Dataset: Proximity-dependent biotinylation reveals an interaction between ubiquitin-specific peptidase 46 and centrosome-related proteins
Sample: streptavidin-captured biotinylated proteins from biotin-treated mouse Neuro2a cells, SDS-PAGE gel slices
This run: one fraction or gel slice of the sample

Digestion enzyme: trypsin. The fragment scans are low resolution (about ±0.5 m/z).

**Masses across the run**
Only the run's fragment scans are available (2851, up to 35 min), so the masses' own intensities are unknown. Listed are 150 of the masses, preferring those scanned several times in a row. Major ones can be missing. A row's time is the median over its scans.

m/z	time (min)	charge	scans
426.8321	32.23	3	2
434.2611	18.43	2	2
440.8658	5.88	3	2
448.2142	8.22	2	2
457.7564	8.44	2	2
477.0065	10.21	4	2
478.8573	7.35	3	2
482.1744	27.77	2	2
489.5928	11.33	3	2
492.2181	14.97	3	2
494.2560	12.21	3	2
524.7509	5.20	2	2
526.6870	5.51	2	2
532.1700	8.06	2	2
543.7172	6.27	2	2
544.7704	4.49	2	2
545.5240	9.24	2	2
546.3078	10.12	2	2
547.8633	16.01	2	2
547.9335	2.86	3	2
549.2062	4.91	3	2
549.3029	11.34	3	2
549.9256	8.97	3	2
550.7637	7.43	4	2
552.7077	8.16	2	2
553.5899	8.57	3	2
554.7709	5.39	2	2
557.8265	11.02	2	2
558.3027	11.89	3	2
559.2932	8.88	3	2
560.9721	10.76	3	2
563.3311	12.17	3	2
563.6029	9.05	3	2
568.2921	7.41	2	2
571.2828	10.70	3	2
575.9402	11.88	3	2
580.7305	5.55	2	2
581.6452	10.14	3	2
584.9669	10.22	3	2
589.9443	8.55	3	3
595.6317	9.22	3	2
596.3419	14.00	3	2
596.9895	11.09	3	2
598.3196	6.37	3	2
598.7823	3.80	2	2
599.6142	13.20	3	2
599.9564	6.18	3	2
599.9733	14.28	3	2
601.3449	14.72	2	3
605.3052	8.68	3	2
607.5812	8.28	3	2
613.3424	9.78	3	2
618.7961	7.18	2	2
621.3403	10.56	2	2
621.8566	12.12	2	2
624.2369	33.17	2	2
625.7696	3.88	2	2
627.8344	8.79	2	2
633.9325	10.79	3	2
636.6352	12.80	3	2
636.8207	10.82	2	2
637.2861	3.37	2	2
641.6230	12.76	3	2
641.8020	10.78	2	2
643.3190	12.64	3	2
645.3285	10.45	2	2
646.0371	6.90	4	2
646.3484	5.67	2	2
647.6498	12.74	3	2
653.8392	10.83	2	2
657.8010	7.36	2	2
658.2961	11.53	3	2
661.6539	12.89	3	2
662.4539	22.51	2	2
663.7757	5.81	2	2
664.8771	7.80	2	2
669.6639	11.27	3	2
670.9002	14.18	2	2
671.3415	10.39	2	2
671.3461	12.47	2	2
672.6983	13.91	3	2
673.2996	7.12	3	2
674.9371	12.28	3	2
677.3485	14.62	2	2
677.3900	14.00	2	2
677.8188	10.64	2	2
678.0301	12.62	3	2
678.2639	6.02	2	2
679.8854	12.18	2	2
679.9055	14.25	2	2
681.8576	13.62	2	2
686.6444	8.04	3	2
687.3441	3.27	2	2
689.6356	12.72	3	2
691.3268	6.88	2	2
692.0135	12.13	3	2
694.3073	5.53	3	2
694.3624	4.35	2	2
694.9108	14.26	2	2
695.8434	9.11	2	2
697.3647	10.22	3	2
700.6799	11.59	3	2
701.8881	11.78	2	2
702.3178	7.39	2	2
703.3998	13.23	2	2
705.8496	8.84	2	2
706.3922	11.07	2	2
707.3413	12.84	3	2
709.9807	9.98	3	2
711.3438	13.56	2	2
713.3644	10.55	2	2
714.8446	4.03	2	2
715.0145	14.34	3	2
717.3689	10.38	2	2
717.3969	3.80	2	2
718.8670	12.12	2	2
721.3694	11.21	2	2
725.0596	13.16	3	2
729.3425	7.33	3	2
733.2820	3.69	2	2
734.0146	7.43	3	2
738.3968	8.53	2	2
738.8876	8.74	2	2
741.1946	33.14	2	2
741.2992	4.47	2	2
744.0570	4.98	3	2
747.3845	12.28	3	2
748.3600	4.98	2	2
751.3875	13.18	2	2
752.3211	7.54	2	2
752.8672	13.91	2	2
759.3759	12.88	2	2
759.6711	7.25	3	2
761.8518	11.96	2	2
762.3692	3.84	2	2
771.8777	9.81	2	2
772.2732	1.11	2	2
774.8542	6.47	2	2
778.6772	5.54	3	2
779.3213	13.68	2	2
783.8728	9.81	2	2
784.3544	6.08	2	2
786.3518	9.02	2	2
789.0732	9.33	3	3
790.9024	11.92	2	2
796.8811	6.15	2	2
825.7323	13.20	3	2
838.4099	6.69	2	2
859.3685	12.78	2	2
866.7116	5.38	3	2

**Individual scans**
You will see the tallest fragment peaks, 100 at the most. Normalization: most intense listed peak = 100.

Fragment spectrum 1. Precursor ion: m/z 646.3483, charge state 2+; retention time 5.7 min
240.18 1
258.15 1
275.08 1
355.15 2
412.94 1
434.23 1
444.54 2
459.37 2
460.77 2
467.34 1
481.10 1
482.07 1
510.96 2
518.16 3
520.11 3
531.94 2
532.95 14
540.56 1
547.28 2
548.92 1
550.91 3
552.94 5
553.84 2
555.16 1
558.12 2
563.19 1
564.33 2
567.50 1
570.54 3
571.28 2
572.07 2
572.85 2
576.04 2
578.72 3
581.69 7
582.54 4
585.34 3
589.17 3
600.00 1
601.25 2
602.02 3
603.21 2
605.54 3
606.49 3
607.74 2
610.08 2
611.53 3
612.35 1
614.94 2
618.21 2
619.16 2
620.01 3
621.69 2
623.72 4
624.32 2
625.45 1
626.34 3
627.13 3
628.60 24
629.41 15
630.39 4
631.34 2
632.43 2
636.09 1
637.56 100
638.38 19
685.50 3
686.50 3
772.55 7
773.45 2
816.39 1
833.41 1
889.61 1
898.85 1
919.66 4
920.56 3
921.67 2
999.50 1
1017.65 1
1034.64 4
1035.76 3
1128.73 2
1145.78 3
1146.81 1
Putative peptide: EKDFSPEALKK
ID confidence: 99%
Close rivals: none
From: Eukaryotic translation initiation factor 3 subunit H (Eif3h, Q91WK2)
Interpreted peaks: 637.56 (parent-H2O++) | 772.55 (y7) | 1034.64 (y9) | 919.66 (y8) | 686.50 (b6-H2O) | 685.50 (y6) | 1035.76 (y9 M+1) | 570.54 (y5-H2O) | 459.37 (y4) | 1128.73 (b10-NH3) | 355.15 (b3-H2O) | 773.45 (y7 M+1)

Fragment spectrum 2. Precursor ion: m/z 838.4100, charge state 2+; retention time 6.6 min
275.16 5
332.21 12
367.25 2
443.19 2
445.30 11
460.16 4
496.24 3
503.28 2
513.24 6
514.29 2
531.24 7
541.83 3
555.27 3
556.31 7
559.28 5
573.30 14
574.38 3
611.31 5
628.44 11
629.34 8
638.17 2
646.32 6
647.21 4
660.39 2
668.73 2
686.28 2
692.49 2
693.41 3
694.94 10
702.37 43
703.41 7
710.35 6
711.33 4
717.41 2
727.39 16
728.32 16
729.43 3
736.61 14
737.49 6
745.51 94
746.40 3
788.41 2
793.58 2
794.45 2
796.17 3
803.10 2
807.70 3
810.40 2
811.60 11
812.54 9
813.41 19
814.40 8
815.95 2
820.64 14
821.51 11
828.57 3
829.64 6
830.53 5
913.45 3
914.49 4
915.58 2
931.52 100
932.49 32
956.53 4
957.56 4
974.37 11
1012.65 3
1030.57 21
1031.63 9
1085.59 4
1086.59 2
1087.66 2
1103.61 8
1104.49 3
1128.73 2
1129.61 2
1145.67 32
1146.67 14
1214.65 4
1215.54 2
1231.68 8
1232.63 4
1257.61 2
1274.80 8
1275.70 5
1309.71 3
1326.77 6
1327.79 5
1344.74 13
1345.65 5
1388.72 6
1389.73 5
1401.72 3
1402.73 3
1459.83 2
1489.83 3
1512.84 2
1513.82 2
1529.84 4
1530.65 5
Putative peptide: SVTNEDVTQEQLGGAK
ID confidence: 99%
Close rivals: none
From: Propionyl-CoA carboxylase beta chain, mitochondrial (Pccb, Q99MN9)
Interpreted peaks: 931.52 (y9) | 745.51 (b7 or y14++) | 702.37 (y7) | 1145.67 (y11) | 932.49 (y9 M+1) | 1030.57 (y10) | 813.41 (y8-NH3) | 727.39 (b7-H2O) | 736.61 (y14-H2O++) | 573.30 (y6) | 1146.67 (y11 M+1) | 1344.74 (b12) | 332.21 (y4) | 445.30 (y5) | 628.44 (b6-H2O) | 974.37 (b9) | 694.94 (y13++) | 1031.63 (y10 M+1) | 814.40 (y8-NH3 M+1) | 1274.80 (y12) | 1231.68 (b11) | 1103.61 (b10) | 531.24 (b5) | 703.41 (y7 M+1) | 556.31 (y6-NH3) | 1326.77 (b12-H2O) | 1388.72 (y13) | 646.32 (b6) | 513.24 (b5-H2O) | 1327.79 (b12-H2O M+1) | 1530.65 (b15 M+1) | 1345.65 (b12 M+1) | 1389.73 (y13 M+1) | 1275.70 (y12 M+1) | 275.16 (y3) | 1529.84 (b15) | 956.53 (b9-H2O) | 914.49 (y9-NH3) | 1085.59 (b10-H2O) | 1232.63 (b11 M+1) | 1214.65 (b11-NH3) | 1489.83 (y14) | 555.27 (y6-H2O) | 913.45 (y9-H2O) | 574.38 (y6 M+1) | 1012.65 (y10-H2O) | 1401.72 (b13) | 1104.49 (b10 M+1) | 1512.84 (b15-NH3) | 1257.61 (y12-NH3) | 717.41 (a7) | 503.28 (a5) | 1513.82 (b15-NH3 M+1) | 915.58 (y9-NH3 M+1) | 1215.54 (b11-NH3 M+1)

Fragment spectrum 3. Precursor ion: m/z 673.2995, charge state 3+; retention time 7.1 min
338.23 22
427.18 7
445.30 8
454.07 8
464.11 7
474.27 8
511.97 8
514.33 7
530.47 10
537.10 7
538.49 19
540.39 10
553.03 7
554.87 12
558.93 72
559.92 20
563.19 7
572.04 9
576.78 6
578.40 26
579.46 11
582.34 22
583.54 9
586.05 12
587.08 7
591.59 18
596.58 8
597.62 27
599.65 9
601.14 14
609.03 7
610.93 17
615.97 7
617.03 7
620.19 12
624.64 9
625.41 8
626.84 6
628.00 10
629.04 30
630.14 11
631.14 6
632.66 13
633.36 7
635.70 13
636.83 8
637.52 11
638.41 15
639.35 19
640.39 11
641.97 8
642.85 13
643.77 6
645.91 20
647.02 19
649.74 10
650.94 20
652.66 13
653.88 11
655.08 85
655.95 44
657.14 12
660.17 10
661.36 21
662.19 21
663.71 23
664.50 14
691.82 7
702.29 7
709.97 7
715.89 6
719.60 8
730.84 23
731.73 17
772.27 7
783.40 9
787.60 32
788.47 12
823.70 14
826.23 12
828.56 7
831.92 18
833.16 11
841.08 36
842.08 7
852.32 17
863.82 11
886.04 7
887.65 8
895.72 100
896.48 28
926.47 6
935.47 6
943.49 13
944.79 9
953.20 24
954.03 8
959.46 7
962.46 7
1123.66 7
Putative peptide: LDSELKNM[Oxidation]QDM[Oxidation]VEDYR
ID confidence: 99%
Close rivals: none
From: Keratin, type II cytoskeletal 1 (KRT1, P04264, Homo sapiens) (or a close relative), a common contaminant
Interpreted peaks: 895.72 (y14++) | 841.08 (b14++) | 787.60 (y12++) | 953.20 (y15++) | 730.84 (y11++) | 582.34 (y4) | 338.23 (y2) | 538.49 (b9++) | 943.49 (y7) | 783.40 (b13++ or b7-NH3) | 445.30 (b4) | 474.27 (b8++) | 427.18 (b4-H2O)

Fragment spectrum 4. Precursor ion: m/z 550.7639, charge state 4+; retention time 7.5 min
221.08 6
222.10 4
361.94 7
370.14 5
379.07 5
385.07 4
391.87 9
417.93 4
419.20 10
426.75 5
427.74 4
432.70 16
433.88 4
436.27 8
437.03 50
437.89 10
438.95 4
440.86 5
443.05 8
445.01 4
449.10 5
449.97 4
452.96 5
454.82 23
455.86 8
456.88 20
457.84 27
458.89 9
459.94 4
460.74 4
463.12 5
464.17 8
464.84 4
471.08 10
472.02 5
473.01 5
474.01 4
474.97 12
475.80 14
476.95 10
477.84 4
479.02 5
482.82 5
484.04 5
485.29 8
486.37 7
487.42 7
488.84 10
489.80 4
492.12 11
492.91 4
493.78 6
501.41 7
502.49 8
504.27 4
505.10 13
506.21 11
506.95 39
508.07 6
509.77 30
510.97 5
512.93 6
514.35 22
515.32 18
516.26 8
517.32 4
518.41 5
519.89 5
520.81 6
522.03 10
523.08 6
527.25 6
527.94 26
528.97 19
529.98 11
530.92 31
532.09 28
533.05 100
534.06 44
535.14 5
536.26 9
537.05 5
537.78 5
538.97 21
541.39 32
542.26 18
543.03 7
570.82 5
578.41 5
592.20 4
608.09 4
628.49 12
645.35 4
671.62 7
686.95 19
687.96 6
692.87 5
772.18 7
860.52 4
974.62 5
Putative peptide: AATGEEVSAEDLGGADLHC[Propionamide]RK
ID confidence: 35%
Close rivals: none
From: Methylcrotonoyl-CoA carboxylase beta chain, mitochondrial (Mccc2, Q3ULD5), if the peptide is right
Interpreted peaks: 530.92 (b11++) | 514.35 (y9++) | 686.95 (y19+++) | 628.49 (y11++) | 464.17 (b10-H2O++)

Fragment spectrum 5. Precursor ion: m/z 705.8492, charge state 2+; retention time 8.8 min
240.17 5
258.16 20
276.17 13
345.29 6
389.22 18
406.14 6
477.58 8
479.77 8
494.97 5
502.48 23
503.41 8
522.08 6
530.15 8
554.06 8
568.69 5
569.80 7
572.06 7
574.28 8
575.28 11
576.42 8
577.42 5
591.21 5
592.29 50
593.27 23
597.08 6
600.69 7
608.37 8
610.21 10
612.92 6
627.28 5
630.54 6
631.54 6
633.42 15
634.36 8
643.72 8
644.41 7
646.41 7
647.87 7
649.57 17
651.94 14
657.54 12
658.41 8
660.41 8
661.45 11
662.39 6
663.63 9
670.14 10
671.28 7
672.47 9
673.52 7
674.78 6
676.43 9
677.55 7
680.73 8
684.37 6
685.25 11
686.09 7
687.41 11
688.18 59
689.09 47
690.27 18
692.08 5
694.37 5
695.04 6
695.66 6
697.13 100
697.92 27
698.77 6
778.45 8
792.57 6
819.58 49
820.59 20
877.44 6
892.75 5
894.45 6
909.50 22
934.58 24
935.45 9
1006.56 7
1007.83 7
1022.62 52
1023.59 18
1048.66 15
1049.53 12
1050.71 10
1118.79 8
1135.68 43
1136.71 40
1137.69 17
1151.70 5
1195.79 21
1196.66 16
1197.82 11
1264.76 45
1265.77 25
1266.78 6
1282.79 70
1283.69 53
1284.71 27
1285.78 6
Putative peptide: KSFNDDAMLIEK
ID confidence: 99%
Close rivals: none
From: Methylcrotonoyl-CoA carboxylase subunit alpha, mitochondrial (Mccc1, Q99MR8)
Interpreted peaks: 697.13 (parent-H2O++) | 1282.79 (y11) | 1283.69 (y11 M+1) | 1022.62 (b9) | 592.29 (b5) | 819.58 (y7) | 1264.76 (b11) | 1135.68 (b10) | 1265.77 (b11 M+1) | 934.58 (y8) | 593.27 (b5 M+1) | 502.48 (y4) | 909.50 (b8) | 1195.79 (y10) | 820.59 (y7 M+1) | 1023.59 (b9 M+1) | 1196.66 (y10 M+1) | 1048.66 (y9) | 633.42 (y5) | 276.17 (y2) | 1049.53 (y9 M+1) | 935.45 (y8 M+1) | 778.45 (b7) | 503.41 (y4 M+1) | 634.36 (y5 M+1) | 345.29 (b3-H2O)

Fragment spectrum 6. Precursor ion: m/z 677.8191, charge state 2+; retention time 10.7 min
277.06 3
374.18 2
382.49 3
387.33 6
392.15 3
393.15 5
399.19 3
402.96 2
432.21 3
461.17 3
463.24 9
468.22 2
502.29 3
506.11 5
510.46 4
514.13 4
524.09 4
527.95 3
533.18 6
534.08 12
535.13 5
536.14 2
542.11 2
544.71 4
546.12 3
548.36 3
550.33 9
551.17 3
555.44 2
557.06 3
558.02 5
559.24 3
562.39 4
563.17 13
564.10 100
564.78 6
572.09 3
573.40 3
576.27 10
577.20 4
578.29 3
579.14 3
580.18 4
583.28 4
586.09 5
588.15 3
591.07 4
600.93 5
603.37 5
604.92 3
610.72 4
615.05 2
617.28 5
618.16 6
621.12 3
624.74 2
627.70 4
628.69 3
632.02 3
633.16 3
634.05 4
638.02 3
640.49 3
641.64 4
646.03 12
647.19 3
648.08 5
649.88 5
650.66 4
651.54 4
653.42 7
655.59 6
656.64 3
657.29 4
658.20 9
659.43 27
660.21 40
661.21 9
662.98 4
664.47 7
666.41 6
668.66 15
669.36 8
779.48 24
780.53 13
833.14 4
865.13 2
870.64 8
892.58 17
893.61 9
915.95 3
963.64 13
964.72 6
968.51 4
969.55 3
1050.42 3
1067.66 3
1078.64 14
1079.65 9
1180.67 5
Putative peptide: M[Oxidation]EDALDNYVIR
ID confidence: 99%
Close rivals: none
From: Propionyl-CoA carboxylase alpha chain, mitochondrial (Pcca, Q91ZA3)
Interpreted peaks: 779.48 (y6) | 892.58 (y7) | 668.66 (parent-H2O++) | 1078.64 (y9) | 780.53 (y6 M+1) | 963.64 (y8) | 576.27 (b5) | 550.33 (y4) | 463.24 (b4) | 1079.65 (y9 M+1) | 893.61 (y7 M+1) | 664.47 (y5) | 387.33 (y3) | 964.72 (y8 M+1) | 1180.67 (b10) | 577.20 (b5 M+1) | 968.51 (b8) | 551.17 (y4 M+1) | 392.15 (b3) | 969.55 (b8 M+1) | 374.18 (b3-H2O)

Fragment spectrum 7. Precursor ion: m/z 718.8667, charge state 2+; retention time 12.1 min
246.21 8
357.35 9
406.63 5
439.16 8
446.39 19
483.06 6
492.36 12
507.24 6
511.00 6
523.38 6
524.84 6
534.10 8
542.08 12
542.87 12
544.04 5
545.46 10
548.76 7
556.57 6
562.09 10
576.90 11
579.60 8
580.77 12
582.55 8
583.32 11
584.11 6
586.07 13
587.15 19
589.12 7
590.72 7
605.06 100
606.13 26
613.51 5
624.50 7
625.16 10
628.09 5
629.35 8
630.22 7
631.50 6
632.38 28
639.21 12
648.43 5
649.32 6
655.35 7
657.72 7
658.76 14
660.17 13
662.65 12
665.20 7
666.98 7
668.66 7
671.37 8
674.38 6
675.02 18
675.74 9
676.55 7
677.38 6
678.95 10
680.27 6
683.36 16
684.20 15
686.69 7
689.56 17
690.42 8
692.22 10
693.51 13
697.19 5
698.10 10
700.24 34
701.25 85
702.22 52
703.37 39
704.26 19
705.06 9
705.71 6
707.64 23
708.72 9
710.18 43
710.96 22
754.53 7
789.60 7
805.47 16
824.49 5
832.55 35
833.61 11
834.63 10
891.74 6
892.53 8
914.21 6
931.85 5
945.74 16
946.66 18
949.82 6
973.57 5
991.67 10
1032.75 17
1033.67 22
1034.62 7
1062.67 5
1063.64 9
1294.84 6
Putative peptide: AADFSLEASVAEVK
ID confidence: 99%
Close rivals: none
From: Kinetochore-associated protein DSN1 homolog (Dsn1, Q9CYC5)
Interpreted peaks: 605.06 (b6) | 710.18 (parent-H2O++) | 832.55 (y8) | 632.38 (y6) | 606.13 (b6 M+1) | 446.39 (y4) | 1032.75 (y10) | 805.47 (b8) | 683.36 (y13++) | 945.74 (y9) | 492.36 (b5) | 833.61 (y8 M+1) | 991.67 (b10) | 545.46 (y5) | 357.35 (y3-H2O) | 892.53 (b9) | 246.21 (y2) | 1294.84 (y12) | 973.57 (b10-H2O) | 1062.67 (b11)

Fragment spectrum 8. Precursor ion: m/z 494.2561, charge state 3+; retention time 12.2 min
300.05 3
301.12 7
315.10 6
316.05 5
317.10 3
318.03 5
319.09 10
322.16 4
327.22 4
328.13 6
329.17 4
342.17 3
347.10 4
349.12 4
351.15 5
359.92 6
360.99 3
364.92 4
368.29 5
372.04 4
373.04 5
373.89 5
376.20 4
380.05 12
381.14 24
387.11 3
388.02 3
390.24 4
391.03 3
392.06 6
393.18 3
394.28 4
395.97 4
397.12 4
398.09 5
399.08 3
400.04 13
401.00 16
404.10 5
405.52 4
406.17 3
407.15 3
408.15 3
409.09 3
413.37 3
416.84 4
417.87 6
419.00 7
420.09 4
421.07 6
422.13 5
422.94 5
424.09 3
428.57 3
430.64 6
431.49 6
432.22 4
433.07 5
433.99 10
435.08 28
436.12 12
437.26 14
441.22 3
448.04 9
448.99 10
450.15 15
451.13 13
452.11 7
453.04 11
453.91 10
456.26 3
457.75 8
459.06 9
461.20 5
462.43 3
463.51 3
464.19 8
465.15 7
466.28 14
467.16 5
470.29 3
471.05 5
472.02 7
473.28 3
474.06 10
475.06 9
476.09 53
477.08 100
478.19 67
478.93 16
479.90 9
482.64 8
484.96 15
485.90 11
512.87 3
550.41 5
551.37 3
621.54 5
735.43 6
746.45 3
Putative peptide: ARFEELNADLFR
ID confidence: 90%
Close rivals: none
From: Heat shock cognate 71 kDa protein (Hspa8, P63017) (or a close relative)
Interpreted peaks: 435.08 (y3) | 466.28 (b8++) | 735.43 (y6) | 322.16 (y2) | 746.45 (b6)

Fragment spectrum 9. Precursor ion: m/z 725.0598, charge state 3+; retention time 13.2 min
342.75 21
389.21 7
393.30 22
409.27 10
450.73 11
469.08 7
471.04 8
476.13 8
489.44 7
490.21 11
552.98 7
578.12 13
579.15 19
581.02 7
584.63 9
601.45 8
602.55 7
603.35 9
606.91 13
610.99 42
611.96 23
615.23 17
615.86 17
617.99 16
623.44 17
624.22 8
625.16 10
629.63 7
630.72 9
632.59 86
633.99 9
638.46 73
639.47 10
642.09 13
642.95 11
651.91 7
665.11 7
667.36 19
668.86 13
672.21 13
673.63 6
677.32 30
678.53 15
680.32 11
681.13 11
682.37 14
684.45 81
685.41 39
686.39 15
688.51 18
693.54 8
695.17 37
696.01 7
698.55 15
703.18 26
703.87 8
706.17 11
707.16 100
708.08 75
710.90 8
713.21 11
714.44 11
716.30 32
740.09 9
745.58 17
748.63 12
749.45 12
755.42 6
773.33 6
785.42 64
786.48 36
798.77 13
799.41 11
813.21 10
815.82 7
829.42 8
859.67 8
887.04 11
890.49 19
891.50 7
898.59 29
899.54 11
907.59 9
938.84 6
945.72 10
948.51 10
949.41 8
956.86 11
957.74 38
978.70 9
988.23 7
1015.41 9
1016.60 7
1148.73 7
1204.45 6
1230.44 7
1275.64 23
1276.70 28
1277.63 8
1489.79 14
Putative peptide: FLPGYVGGVQEGAITPAGVVNK
ID confidence: 90%
Close rivals: none
From: 7-dehydrocholesterol reductase (Dhcr7, O88455)
Interpreted peaks: 684.45 (y7) | 638.46 (b13++) | 785.42 (y8) | 685.41 (y7 M+1) | 695.17 (b14++) | 786.48 (y8 M+1) | 716.30 (b7-H2O) | 677.32 (b6) | 898.59 (y9) | 1275.64 (b13) | 393.30 (y8++) | 342.75 (y7++) | 890.49 (b9) | 667.36 (y7-NH3) | 745.58 (b15++) | 1489.79 (b15) | 798.77 (y17++) | 899.54 (y9 M+1) | 907.59 (b19++) | 740.09 (y16-H2O++) | 829.42 (b17++) | 891.50 (b9 M+1) | 773.33 (b8-H2O)

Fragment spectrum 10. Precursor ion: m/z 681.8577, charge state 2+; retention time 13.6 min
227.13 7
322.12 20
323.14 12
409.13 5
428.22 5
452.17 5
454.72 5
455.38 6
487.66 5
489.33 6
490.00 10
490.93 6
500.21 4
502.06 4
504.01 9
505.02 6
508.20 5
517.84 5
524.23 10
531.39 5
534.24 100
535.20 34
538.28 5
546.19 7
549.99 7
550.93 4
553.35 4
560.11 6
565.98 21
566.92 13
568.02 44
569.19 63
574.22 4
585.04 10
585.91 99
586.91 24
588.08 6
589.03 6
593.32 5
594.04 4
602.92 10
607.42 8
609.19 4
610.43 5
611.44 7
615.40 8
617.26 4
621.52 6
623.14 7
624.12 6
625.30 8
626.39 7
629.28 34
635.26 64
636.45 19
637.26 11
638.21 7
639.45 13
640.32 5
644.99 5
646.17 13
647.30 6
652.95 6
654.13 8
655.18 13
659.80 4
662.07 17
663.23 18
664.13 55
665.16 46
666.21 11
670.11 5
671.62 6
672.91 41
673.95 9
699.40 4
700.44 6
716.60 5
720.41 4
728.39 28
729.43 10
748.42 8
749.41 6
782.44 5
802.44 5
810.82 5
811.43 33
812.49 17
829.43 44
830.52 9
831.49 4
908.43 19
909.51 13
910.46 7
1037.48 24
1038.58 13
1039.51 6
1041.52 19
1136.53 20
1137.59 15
Putative peptide: ILVEC[Carbamidomethyl]LTPDFR
ID confidence: 99%
Close rivals: none
From: Lipoyl synthase, mitochondrial (Lias, Q99M04)
Interpreted peaks: 534.24 (y4) | 635.26 (y5) | 569.19 (y9++) | 829.43 (b7) | 672.91 (parent-H2O++) | 535.20 (y4 M+1) | 811.43 (b7-H2O) | 728.39 (b6) | 1037.48 (y8) | 322.12 (y2) | 1136.53 (y9) | 636.45 (y5 M+1) | 908.43 (y7) | 1041.52 (b9) | 812.49 (b7-H2O M+1) | 1137.59 (y9 M+1) | 909.51 (y7 M+1) | 1038.58 (y8 M+1) | 729.43 (b6 M+1) | 830.52 (b7 M+1) | 615.40 (b5) | 748.42 (y6) | 625.30 (y10++) | 227.13 (b2) | 700.44 (a6) | 617.26 (y5-H2O)

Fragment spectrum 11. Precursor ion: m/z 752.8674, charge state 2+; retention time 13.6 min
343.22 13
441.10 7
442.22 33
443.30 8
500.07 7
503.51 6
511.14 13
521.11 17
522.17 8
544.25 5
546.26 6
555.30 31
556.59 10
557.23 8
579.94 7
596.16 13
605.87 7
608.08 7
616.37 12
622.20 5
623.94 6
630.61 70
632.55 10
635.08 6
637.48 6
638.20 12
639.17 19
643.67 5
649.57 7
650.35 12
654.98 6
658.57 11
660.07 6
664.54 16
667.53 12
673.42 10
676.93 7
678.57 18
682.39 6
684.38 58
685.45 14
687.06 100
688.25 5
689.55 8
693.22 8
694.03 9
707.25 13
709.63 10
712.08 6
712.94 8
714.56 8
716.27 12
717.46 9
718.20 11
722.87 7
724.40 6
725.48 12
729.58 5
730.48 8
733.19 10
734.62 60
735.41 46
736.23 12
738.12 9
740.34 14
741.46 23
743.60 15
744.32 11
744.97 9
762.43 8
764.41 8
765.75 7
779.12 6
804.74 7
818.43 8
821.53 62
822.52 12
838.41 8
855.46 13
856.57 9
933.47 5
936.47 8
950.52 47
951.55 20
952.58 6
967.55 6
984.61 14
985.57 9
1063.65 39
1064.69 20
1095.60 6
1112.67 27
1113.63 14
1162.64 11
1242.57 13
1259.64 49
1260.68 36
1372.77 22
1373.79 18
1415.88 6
Putative peptide: AAAEVNQEYGLDPK
ID confidence: 85%
Close rivals: none
From: Fumarate hydratase, mitochondrial (Fh, P97807)
Interpreted peaks: 821.53 (y7) | 684.38 (b7) | 1063.65 (y9) | 442.22 (b5) | 1064.69 (y9 M+1) | 685.45 (b7 M+1) | 343.22 (b4) | 822.52 (y7 M+1) | 1162.64 (y10) | 556.59 (b6) | 443.30 (b5 M+1) | 1415.88 (y13-H2O)

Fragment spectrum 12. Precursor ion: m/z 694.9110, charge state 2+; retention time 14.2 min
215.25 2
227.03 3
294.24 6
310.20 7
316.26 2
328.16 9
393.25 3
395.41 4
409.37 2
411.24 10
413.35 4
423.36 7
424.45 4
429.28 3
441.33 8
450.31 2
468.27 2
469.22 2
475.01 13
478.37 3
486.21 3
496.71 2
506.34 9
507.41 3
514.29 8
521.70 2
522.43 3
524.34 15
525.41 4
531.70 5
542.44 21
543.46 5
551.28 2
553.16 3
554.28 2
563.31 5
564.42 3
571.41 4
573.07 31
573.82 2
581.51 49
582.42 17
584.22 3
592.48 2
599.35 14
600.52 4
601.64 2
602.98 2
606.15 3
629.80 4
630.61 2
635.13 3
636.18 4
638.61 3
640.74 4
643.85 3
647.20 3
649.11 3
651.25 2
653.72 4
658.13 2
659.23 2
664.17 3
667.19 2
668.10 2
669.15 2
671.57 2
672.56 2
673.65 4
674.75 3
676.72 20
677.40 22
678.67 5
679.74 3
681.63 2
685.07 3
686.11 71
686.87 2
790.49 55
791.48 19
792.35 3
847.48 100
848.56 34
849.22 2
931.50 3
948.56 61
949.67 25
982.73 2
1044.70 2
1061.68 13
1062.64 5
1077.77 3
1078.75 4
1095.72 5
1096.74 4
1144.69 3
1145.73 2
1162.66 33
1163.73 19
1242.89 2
Putative peptide: IITLTGPTNAIFK
ID confidence: 99%
Close rivals: none
From: Poly(rC)-binding protein 1 (Pcbp1, P60335)
Interpreted peaks: 847.48 (y8) | 686.11 (parent-H2O++) | 948.56 (y9) | 790.49 (y7) | 848.56 (y8 M+1) | 1162.66 (y11) | 573.07 (y11-H2O++) | 949.67 (y9 M+1) | 542.44 (b5) | 791.48 (y7 M+1) | 1163.73 (y11 M+1) | 524.34 (b5-H2O) | 599.35 (b6) | 475.01 (y9++) | 1061.68 (y10) | 328.16 (b3) | 441.33 (b4) | 514.29 (a5) | 423.36 (b4-H2O) | 310.20 (b3-H2O) | 294.24 (y2) | 1095.72 (b11) | 1062.64 (y10 M+1) | 543.46 (b5 M+1) | 600.52 (b6 M+1) | 1096.74 (b11 M+1) | 413.35 (a4) | 525.41 (b5-H2O M+1) | 571.41 (a6) | 478.37 (y4) | 931.50 (y9-NH3) | 1144.69 (y11-H2O) | 1044.70 (y10-NH3)

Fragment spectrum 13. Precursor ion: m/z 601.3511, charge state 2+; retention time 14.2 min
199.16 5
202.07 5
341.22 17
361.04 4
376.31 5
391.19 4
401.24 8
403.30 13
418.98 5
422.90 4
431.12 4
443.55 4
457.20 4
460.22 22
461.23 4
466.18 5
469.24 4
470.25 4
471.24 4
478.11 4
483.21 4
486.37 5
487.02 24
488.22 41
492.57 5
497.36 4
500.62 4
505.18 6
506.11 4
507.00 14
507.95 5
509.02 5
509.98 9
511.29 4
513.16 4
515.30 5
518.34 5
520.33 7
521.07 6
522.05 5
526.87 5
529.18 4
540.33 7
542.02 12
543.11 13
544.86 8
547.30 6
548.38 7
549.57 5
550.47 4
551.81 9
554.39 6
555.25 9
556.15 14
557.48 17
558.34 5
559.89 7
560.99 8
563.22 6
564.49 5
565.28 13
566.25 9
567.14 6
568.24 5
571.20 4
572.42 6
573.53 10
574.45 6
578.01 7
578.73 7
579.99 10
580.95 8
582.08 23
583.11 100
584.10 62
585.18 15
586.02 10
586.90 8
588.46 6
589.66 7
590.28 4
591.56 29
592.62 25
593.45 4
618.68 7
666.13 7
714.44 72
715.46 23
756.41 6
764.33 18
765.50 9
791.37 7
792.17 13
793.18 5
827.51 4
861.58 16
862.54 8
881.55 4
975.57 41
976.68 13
Putative peptide: LLNFPTIVER
ID confidence: 99%
Close rivals: none
From: ATPase GET3 (Get3, O54984)
Interpreted peaks: 714.44 (y6) | 975.57 (y8) | 488.22 (b4) | 715.46 (y6 M+1) | 341.22 (b3) | 861.58 (y7) | 976.68 (y8 M+1) | 403.30 (y3) | 544.86 (y9++) | 862.54 (y7 M+1) | 199.16 (a2) | 471.24 (b4-NH3) | 881.55 (b8-NH3)

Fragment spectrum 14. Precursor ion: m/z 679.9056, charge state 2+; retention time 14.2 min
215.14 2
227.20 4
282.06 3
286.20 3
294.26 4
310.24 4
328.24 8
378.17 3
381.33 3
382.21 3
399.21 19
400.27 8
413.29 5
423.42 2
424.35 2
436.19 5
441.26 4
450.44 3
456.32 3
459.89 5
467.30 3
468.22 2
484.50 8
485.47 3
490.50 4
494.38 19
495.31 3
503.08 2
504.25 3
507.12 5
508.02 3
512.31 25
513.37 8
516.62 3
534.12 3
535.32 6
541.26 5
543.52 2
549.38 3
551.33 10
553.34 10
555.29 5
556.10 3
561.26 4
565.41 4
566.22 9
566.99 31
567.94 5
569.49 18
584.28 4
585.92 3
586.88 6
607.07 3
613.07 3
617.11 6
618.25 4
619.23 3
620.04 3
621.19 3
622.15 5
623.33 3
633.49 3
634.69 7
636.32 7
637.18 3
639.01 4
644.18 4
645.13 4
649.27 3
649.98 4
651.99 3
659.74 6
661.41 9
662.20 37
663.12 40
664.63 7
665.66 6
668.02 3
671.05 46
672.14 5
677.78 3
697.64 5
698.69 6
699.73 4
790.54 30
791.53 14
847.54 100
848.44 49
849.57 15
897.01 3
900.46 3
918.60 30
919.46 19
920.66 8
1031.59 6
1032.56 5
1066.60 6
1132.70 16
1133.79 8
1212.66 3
Putative peptide: IITLAGPTNAIFK
ID confidence: 99%
Close rivals: none
From: Poly(rC)-binding protein 2 (Pcbp2, Q61990)
Interpreted peaks: 847.54 (y8) | 848.44 (y8 M+1) | 671.05 (parent-H2O++) | 566.99 (y11++) | 918.60 (y9) | 790.54 (y7) | 512.31 (b5) | 919.46 (y9 M+1) | 494.38 (b5-H2O) | 569.49 (b6) | 1132.70 (y11) | 791.53 (y7 M+1) | 551.33 (b6-H2O) | 484.50 (a5) | 513.37 (b5 M+1) | 1133.79 (y11 M+1) | 328.24 (b3) | 1031.59 (y10) | 413.29 (a4) | 227.20 (b2) | 310.24 (b3-H2O) | 294.26 (y2) | 495.31 (b5-H2O M+1) | 423.42 (b4-H2O)

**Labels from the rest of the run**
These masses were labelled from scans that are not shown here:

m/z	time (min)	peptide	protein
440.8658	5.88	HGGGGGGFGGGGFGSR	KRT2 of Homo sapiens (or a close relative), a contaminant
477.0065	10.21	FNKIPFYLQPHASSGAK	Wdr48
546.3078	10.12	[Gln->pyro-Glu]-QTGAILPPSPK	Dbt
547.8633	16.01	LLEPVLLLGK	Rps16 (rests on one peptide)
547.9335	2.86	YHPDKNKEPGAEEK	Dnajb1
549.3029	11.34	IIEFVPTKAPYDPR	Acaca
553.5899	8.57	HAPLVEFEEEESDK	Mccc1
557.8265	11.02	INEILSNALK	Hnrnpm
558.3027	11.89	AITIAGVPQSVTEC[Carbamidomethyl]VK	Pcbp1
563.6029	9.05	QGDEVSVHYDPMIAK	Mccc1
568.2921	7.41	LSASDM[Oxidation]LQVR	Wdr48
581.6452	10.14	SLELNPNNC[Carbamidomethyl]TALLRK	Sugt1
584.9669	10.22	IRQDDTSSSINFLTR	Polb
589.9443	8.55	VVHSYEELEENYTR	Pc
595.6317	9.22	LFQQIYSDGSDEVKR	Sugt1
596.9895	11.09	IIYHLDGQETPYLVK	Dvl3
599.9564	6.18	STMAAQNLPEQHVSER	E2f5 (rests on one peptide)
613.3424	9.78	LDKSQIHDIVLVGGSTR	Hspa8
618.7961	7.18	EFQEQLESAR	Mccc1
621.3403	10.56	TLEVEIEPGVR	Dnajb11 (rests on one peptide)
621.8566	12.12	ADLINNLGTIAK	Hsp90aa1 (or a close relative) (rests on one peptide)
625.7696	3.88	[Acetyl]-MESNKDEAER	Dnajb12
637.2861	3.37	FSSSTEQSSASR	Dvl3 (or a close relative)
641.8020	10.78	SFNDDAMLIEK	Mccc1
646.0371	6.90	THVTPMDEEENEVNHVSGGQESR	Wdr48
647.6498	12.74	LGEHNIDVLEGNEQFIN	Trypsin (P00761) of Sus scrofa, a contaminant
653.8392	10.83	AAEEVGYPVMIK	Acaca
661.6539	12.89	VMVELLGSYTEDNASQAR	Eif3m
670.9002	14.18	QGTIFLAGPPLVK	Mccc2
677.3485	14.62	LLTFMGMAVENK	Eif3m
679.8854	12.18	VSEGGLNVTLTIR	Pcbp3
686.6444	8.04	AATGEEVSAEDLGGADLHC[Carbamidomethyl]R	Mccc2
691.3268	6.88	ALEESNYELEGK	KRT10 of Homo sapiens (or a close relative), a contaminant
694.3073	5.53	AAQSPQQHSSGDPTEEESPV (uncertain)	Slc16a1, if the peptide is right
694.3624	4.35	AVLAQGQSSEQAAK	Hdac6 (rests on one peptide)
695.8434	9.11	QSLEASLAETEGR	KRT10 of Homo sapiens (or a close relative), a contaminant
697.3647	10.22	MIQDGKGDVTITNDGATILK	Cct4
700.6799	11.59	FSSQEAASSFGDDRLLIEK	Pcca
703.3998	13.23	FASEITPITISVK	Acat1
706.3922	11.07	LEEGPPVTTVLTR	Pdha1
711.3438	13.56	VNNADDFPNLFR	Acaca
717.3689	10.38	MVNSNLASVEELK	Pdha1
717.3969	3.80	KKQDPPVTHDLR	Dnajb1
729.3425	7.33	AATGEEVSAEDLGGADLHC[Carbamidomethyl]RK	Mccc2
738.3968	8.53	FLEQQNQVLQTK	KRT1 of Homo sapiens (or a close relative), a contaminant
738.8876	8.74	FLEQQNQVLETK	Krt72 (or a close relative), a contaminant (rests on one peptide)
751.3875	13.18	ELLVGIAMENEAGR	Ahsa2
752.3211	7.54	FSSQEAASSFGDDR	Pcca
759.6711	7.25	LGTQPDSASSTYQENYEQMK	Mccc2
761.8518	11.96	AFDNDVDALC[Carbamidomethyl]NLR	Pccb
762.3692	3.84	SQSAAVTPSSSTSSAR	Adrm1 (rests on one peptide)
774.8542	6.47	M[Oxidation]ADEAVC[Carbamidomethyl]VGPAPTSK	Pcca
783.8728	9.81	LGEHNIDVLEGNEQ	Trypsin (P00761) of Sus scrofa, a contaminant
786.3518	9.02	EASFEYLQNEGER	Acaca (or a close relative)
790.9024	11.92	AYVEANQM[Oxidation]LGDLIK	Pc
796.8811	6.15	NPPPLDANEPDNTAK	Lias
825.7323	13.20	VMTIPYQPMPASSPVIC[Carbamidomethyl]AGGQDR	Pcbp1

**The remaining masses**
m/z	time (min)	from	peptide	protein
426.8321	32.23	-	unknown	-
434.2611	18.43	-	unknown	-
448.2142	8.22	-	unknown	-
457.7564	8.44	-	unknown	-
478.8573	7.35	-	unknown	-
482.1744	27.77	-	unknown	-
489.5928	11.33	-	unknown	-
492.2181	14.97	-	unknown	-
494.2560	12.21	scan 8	ARFEELNADLFR	Hspa8 (or a close relative)
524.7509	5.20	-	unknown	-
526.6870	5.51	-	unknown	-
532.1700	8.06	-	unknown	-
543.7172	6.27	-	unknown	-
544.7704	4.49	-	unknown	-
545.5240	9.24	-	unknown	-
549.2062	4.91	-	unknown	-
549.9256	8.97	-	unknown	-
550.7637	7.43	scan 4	AATGEEVSAEDLGGADLHC[Propionamide]RK (only a guess)	Mccc2, if the peptide is right
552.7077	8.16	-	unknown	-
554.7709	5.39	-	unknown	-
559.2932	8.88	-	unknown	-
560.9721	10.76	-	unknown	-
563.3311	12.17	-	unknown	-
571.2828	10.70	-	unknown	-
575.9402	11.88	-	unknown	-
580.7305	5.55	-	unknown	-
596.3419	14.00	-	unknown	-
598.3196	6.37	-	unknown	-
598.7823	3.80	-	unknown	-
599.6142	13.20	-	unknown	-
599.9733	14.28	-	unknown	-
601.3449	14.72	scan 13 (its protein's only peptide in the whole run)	LLNFPTIVER	Get3 (rests on one peptide)
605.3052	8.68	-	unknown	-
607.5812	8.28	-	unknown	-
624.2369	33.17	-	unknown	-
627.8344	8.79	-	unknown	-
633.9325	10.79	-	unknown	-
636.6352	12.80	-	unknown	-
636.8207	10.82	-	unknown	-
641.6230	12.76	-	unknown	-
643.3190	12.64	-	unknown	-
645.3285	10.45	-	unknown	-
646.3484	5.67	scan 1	EKDFSPEALKK	Eif3h
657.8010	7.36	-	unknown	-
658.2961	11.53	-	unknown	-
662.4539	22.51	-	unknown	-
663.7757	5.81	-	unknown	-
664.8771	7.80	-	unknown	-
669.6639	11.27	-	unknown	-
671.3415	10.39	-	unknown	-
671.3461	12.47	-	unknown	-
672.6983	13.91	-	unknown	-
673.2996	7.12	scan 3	LDSELKNM[Oxidation]QDM[Oxidation]VEDYR	KRT1 of Homo sapiens (or a close relative), a contaminant
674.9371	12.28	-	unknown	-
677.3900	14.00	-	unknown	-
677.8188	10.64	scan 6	M[Oxidation]EDALDNYVIR	Pcca
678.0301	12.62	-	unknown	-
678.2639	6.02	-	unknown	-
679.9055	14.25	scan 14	IITLAGPTNAIFK	Pcbp2
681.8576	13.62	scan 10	ILVEC[Carbamidomethyl]LTPDFR	Lias
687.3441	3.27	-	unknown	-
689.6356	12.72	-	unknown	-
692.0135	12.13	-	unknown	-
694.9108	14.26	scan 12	IITLTGPTNAIFK	Pcbp1
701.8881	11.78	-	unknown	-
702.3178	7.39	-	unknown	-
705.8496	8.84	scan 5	KSFNDDAMLIEK	Mccc1
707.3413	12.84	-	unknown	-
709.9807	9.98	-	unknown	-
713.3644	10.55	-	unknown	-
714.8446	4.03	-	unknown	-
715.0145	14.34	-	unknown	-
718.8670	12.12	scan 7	AADFSLEASVAEVK	Dsn1
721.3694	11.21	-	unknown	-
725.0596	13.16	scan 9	FLPGYVGGVQEGAITPAGVVNK	Dhcr7
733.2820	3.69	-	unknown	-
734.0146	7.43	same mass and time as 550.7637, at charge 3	AATGEEVSAEDLGGADLHC[Propionamide]RK (only a guess)	Mccc2, if the peptide is right
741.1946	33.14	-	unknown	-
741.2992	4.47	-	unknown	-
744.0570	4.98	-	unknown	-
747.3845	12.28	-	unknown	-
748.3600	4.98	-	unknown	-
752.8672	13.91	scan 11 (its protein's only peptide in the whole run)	AAAEVNQEYGLDPK	Fh (rests on one peptide)
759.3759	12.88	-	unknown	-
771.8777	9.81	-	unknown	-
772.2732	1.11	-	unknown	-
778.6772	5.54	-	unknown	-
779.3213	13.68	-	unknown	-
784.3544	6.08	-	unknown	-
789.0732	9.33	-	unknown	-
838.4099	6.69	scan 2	SVTNEDVTQEQLGGAK	Pccb
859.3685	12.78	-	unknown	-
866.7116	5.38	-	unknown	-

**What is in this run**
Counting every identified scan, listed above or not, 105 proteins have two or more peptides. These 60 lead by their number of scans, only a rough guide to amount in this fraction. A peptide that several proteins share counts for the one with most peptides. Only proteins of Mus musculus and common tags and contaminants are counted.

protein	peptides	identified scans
Pyruvate carboxylase, mitochondrial (Pc, Q05920)	33	47
Acetyl-CoA carboxylase 1 (Acaca, Q5SWU9)	38	45
Keratin, type II cytoskeletal 1 (KRT1, P04264, Homo sapiens), a common contaminant	30	41
Methylcrotonoyl-CoA carboxylase subunit alpha, mitochondrial (Mccc1, Q99MR8)	26	40
Pyruvate dehydrogenase E1 component subunit alpha, somatic form, mitochondrial (Pdha1, P35486)	25	31
Propionyl-CoA carboxylase alpha chain, mitochondrial (Pcca, Q91ZA3)	19	31
Keratin, type I cytoskeletal 10 (KRT10, P13645, Homo sapiens), a common contaminant	20	28
Methylcrotonoyl-CoA carboxylase beta chain, mitochondrial (Mccc2, Q3ULD5)	18	26
Keratin, type II cytoskeletal 2 epidermal (KRT2, P35908, Homo sapiens), a common contaminant	20	25
Propionyl-CoA carboxylase beta chain, mitochondrial (Pccb, Q99MN9)	16	23
Heat shock cognate 71 kDa protein (Hspa8, P63017)	17	22
WD repeat-containing protein 48 (Wdr48, Q8BH57)	12	20
DnaJ homolog subfamily B member 1 (Dnajb1, Q9QYJ3)	14	19
Poly(rC)-binding protein 1 (Pcbp1, P60335)	9	17
Trypsin (P00761, Sus scrofa), a common contaminant	5	17
Protein SGT1 homolog (Sugt1, Q9CX34)	11	14
Lipoamide acyltransferase component of branched-chain alpha-keto acid dehydrogenase complex, mitochondrial (Dbt, P53395)	9	14
HAUS augmin-like complex subunit 4 (Haus4, Q8BFT2)	10	13
Actin, cytoplasmic 2 (Actg1, P63260) (or a close relative)	11	12
ELAV-like protein 4 (Elavl4, Q61701)	11	11
Septin-9 (Septin9, Q80UG5)	10	11
Keratin, type I cytoskeletal 9 (KRT9, P35527, Homo sapiens), a common contaminant	9	11
T-complex protein 1 subunit beta (Cct2, P80314)	10	10
26S proteasome non-ATPase regulatory subunit 13 (Psmd13, Q9WVJ2)	9	9
T-complex protein 1 subunit theta (Cct8, P42932)	9	9
Septin-5 (Septin5, Q9Z2Q6)	8	9
Tubulin beta-4B chain (Tubb4b, P68372) (or a close relative)	5	9
T-complex protein 1 subunit gamma (Cct3, P80318)	8	8
T-complex protein 1 subunit zeta (Cct6a, P80317)	8	8
T-complex protein 1 subunit alpha (Tcp1, P11983)	8	8
DnaJ homolog subfamily B member 12 (Dnajb12, Q9QYI4)	7	8
26S proteasome regulatory subunit 10B (Psmc6, P62334)	6	8
Lipoyl synthase, mitochondrial (Lias, Q99M04)	6	8
Eukaryotic translation initiation factor 3 subunit H (Eif3h, Q91WK2)	6	8
NAD-dependent protein deacetylase sirtuin-2 (Sirt2, Q8VDQ8)	6	7
Reticulon-4 (Rtn4, Q99P72)	6	7
Eukaryotic translation initiation factor 3 subunit M (Eif3m, Q99JX4)	5	7
Poly(rC)-binding protein 2 (Pcbp2, Q61990)	5	7
mRNA export factor (Rae1, Q8C570)	4	7
Developmentally-regulated GTP-binding protein 1 (Drg1, P32233)	6	6
Protein transport protein Sec61 subunit alpha isoform 1 (Sec61a1, P61620)	6	6
Septin-2 (Septin2, P42208)	5	6
Mitotic checkpoint protein BUB3 (Bub3, Q9WVA3)	5	6
Kinetochore-associated protein DSN1 homolog (Dsn1, Q9CYC5)	5	6
Activator of 90 kDa heat shock protein ATPase homolog 2 (Ahsa2, Q8N9S3)	5	6
Casein kinase II subunit alpha (Csnk2a1, Q60737)	5	5
Chromobox protein homolog 8 (Cbx8, Q9QXV1)	5	5
PCI domain-containing protein 2 (Pcid2, Q8BFV2)	5	5
Isocitrate dehydrogenase [NAD] subunit, mitochondrial (Idh3b, Q91VA7)	4	5
7-dehydrocholesterol reductase (Dhcr7, O88455)	3	5
Aspartate aminotransferase, mitochondrial (Got2, P05202)	4	4
Protein arginine N-methyltransferase 1 (Prmt1, Q9JIF0)	4	4
Succinate--CoA ligase [GDP-forming] subunit beta, mitochondrial (Suclg2, Q9Z2I8)	4	4
Transcription initiation factor TFIID subunit 8 (Taf8, Q9EQH4)	4	4
Short-chain specific acyl-CoA dehydrogenase, mitochondrial (Acads, Q07417)	4	4
Transmembrane protein 43 (Tmem43, Q9DBS1)	4	4
DnaJ homolog subfamily A member 3, mitochondrial (Dnaja3, Q99M87)	4	4
Transcriptional activator protein Pur-alpha (Pura, P42669)	4	4
COP9 signalosome complex subunit 4 (Cops4, O88544)	4	4
Small ribosomal subunit protein uS2 (Rpsa, P14206)	4	4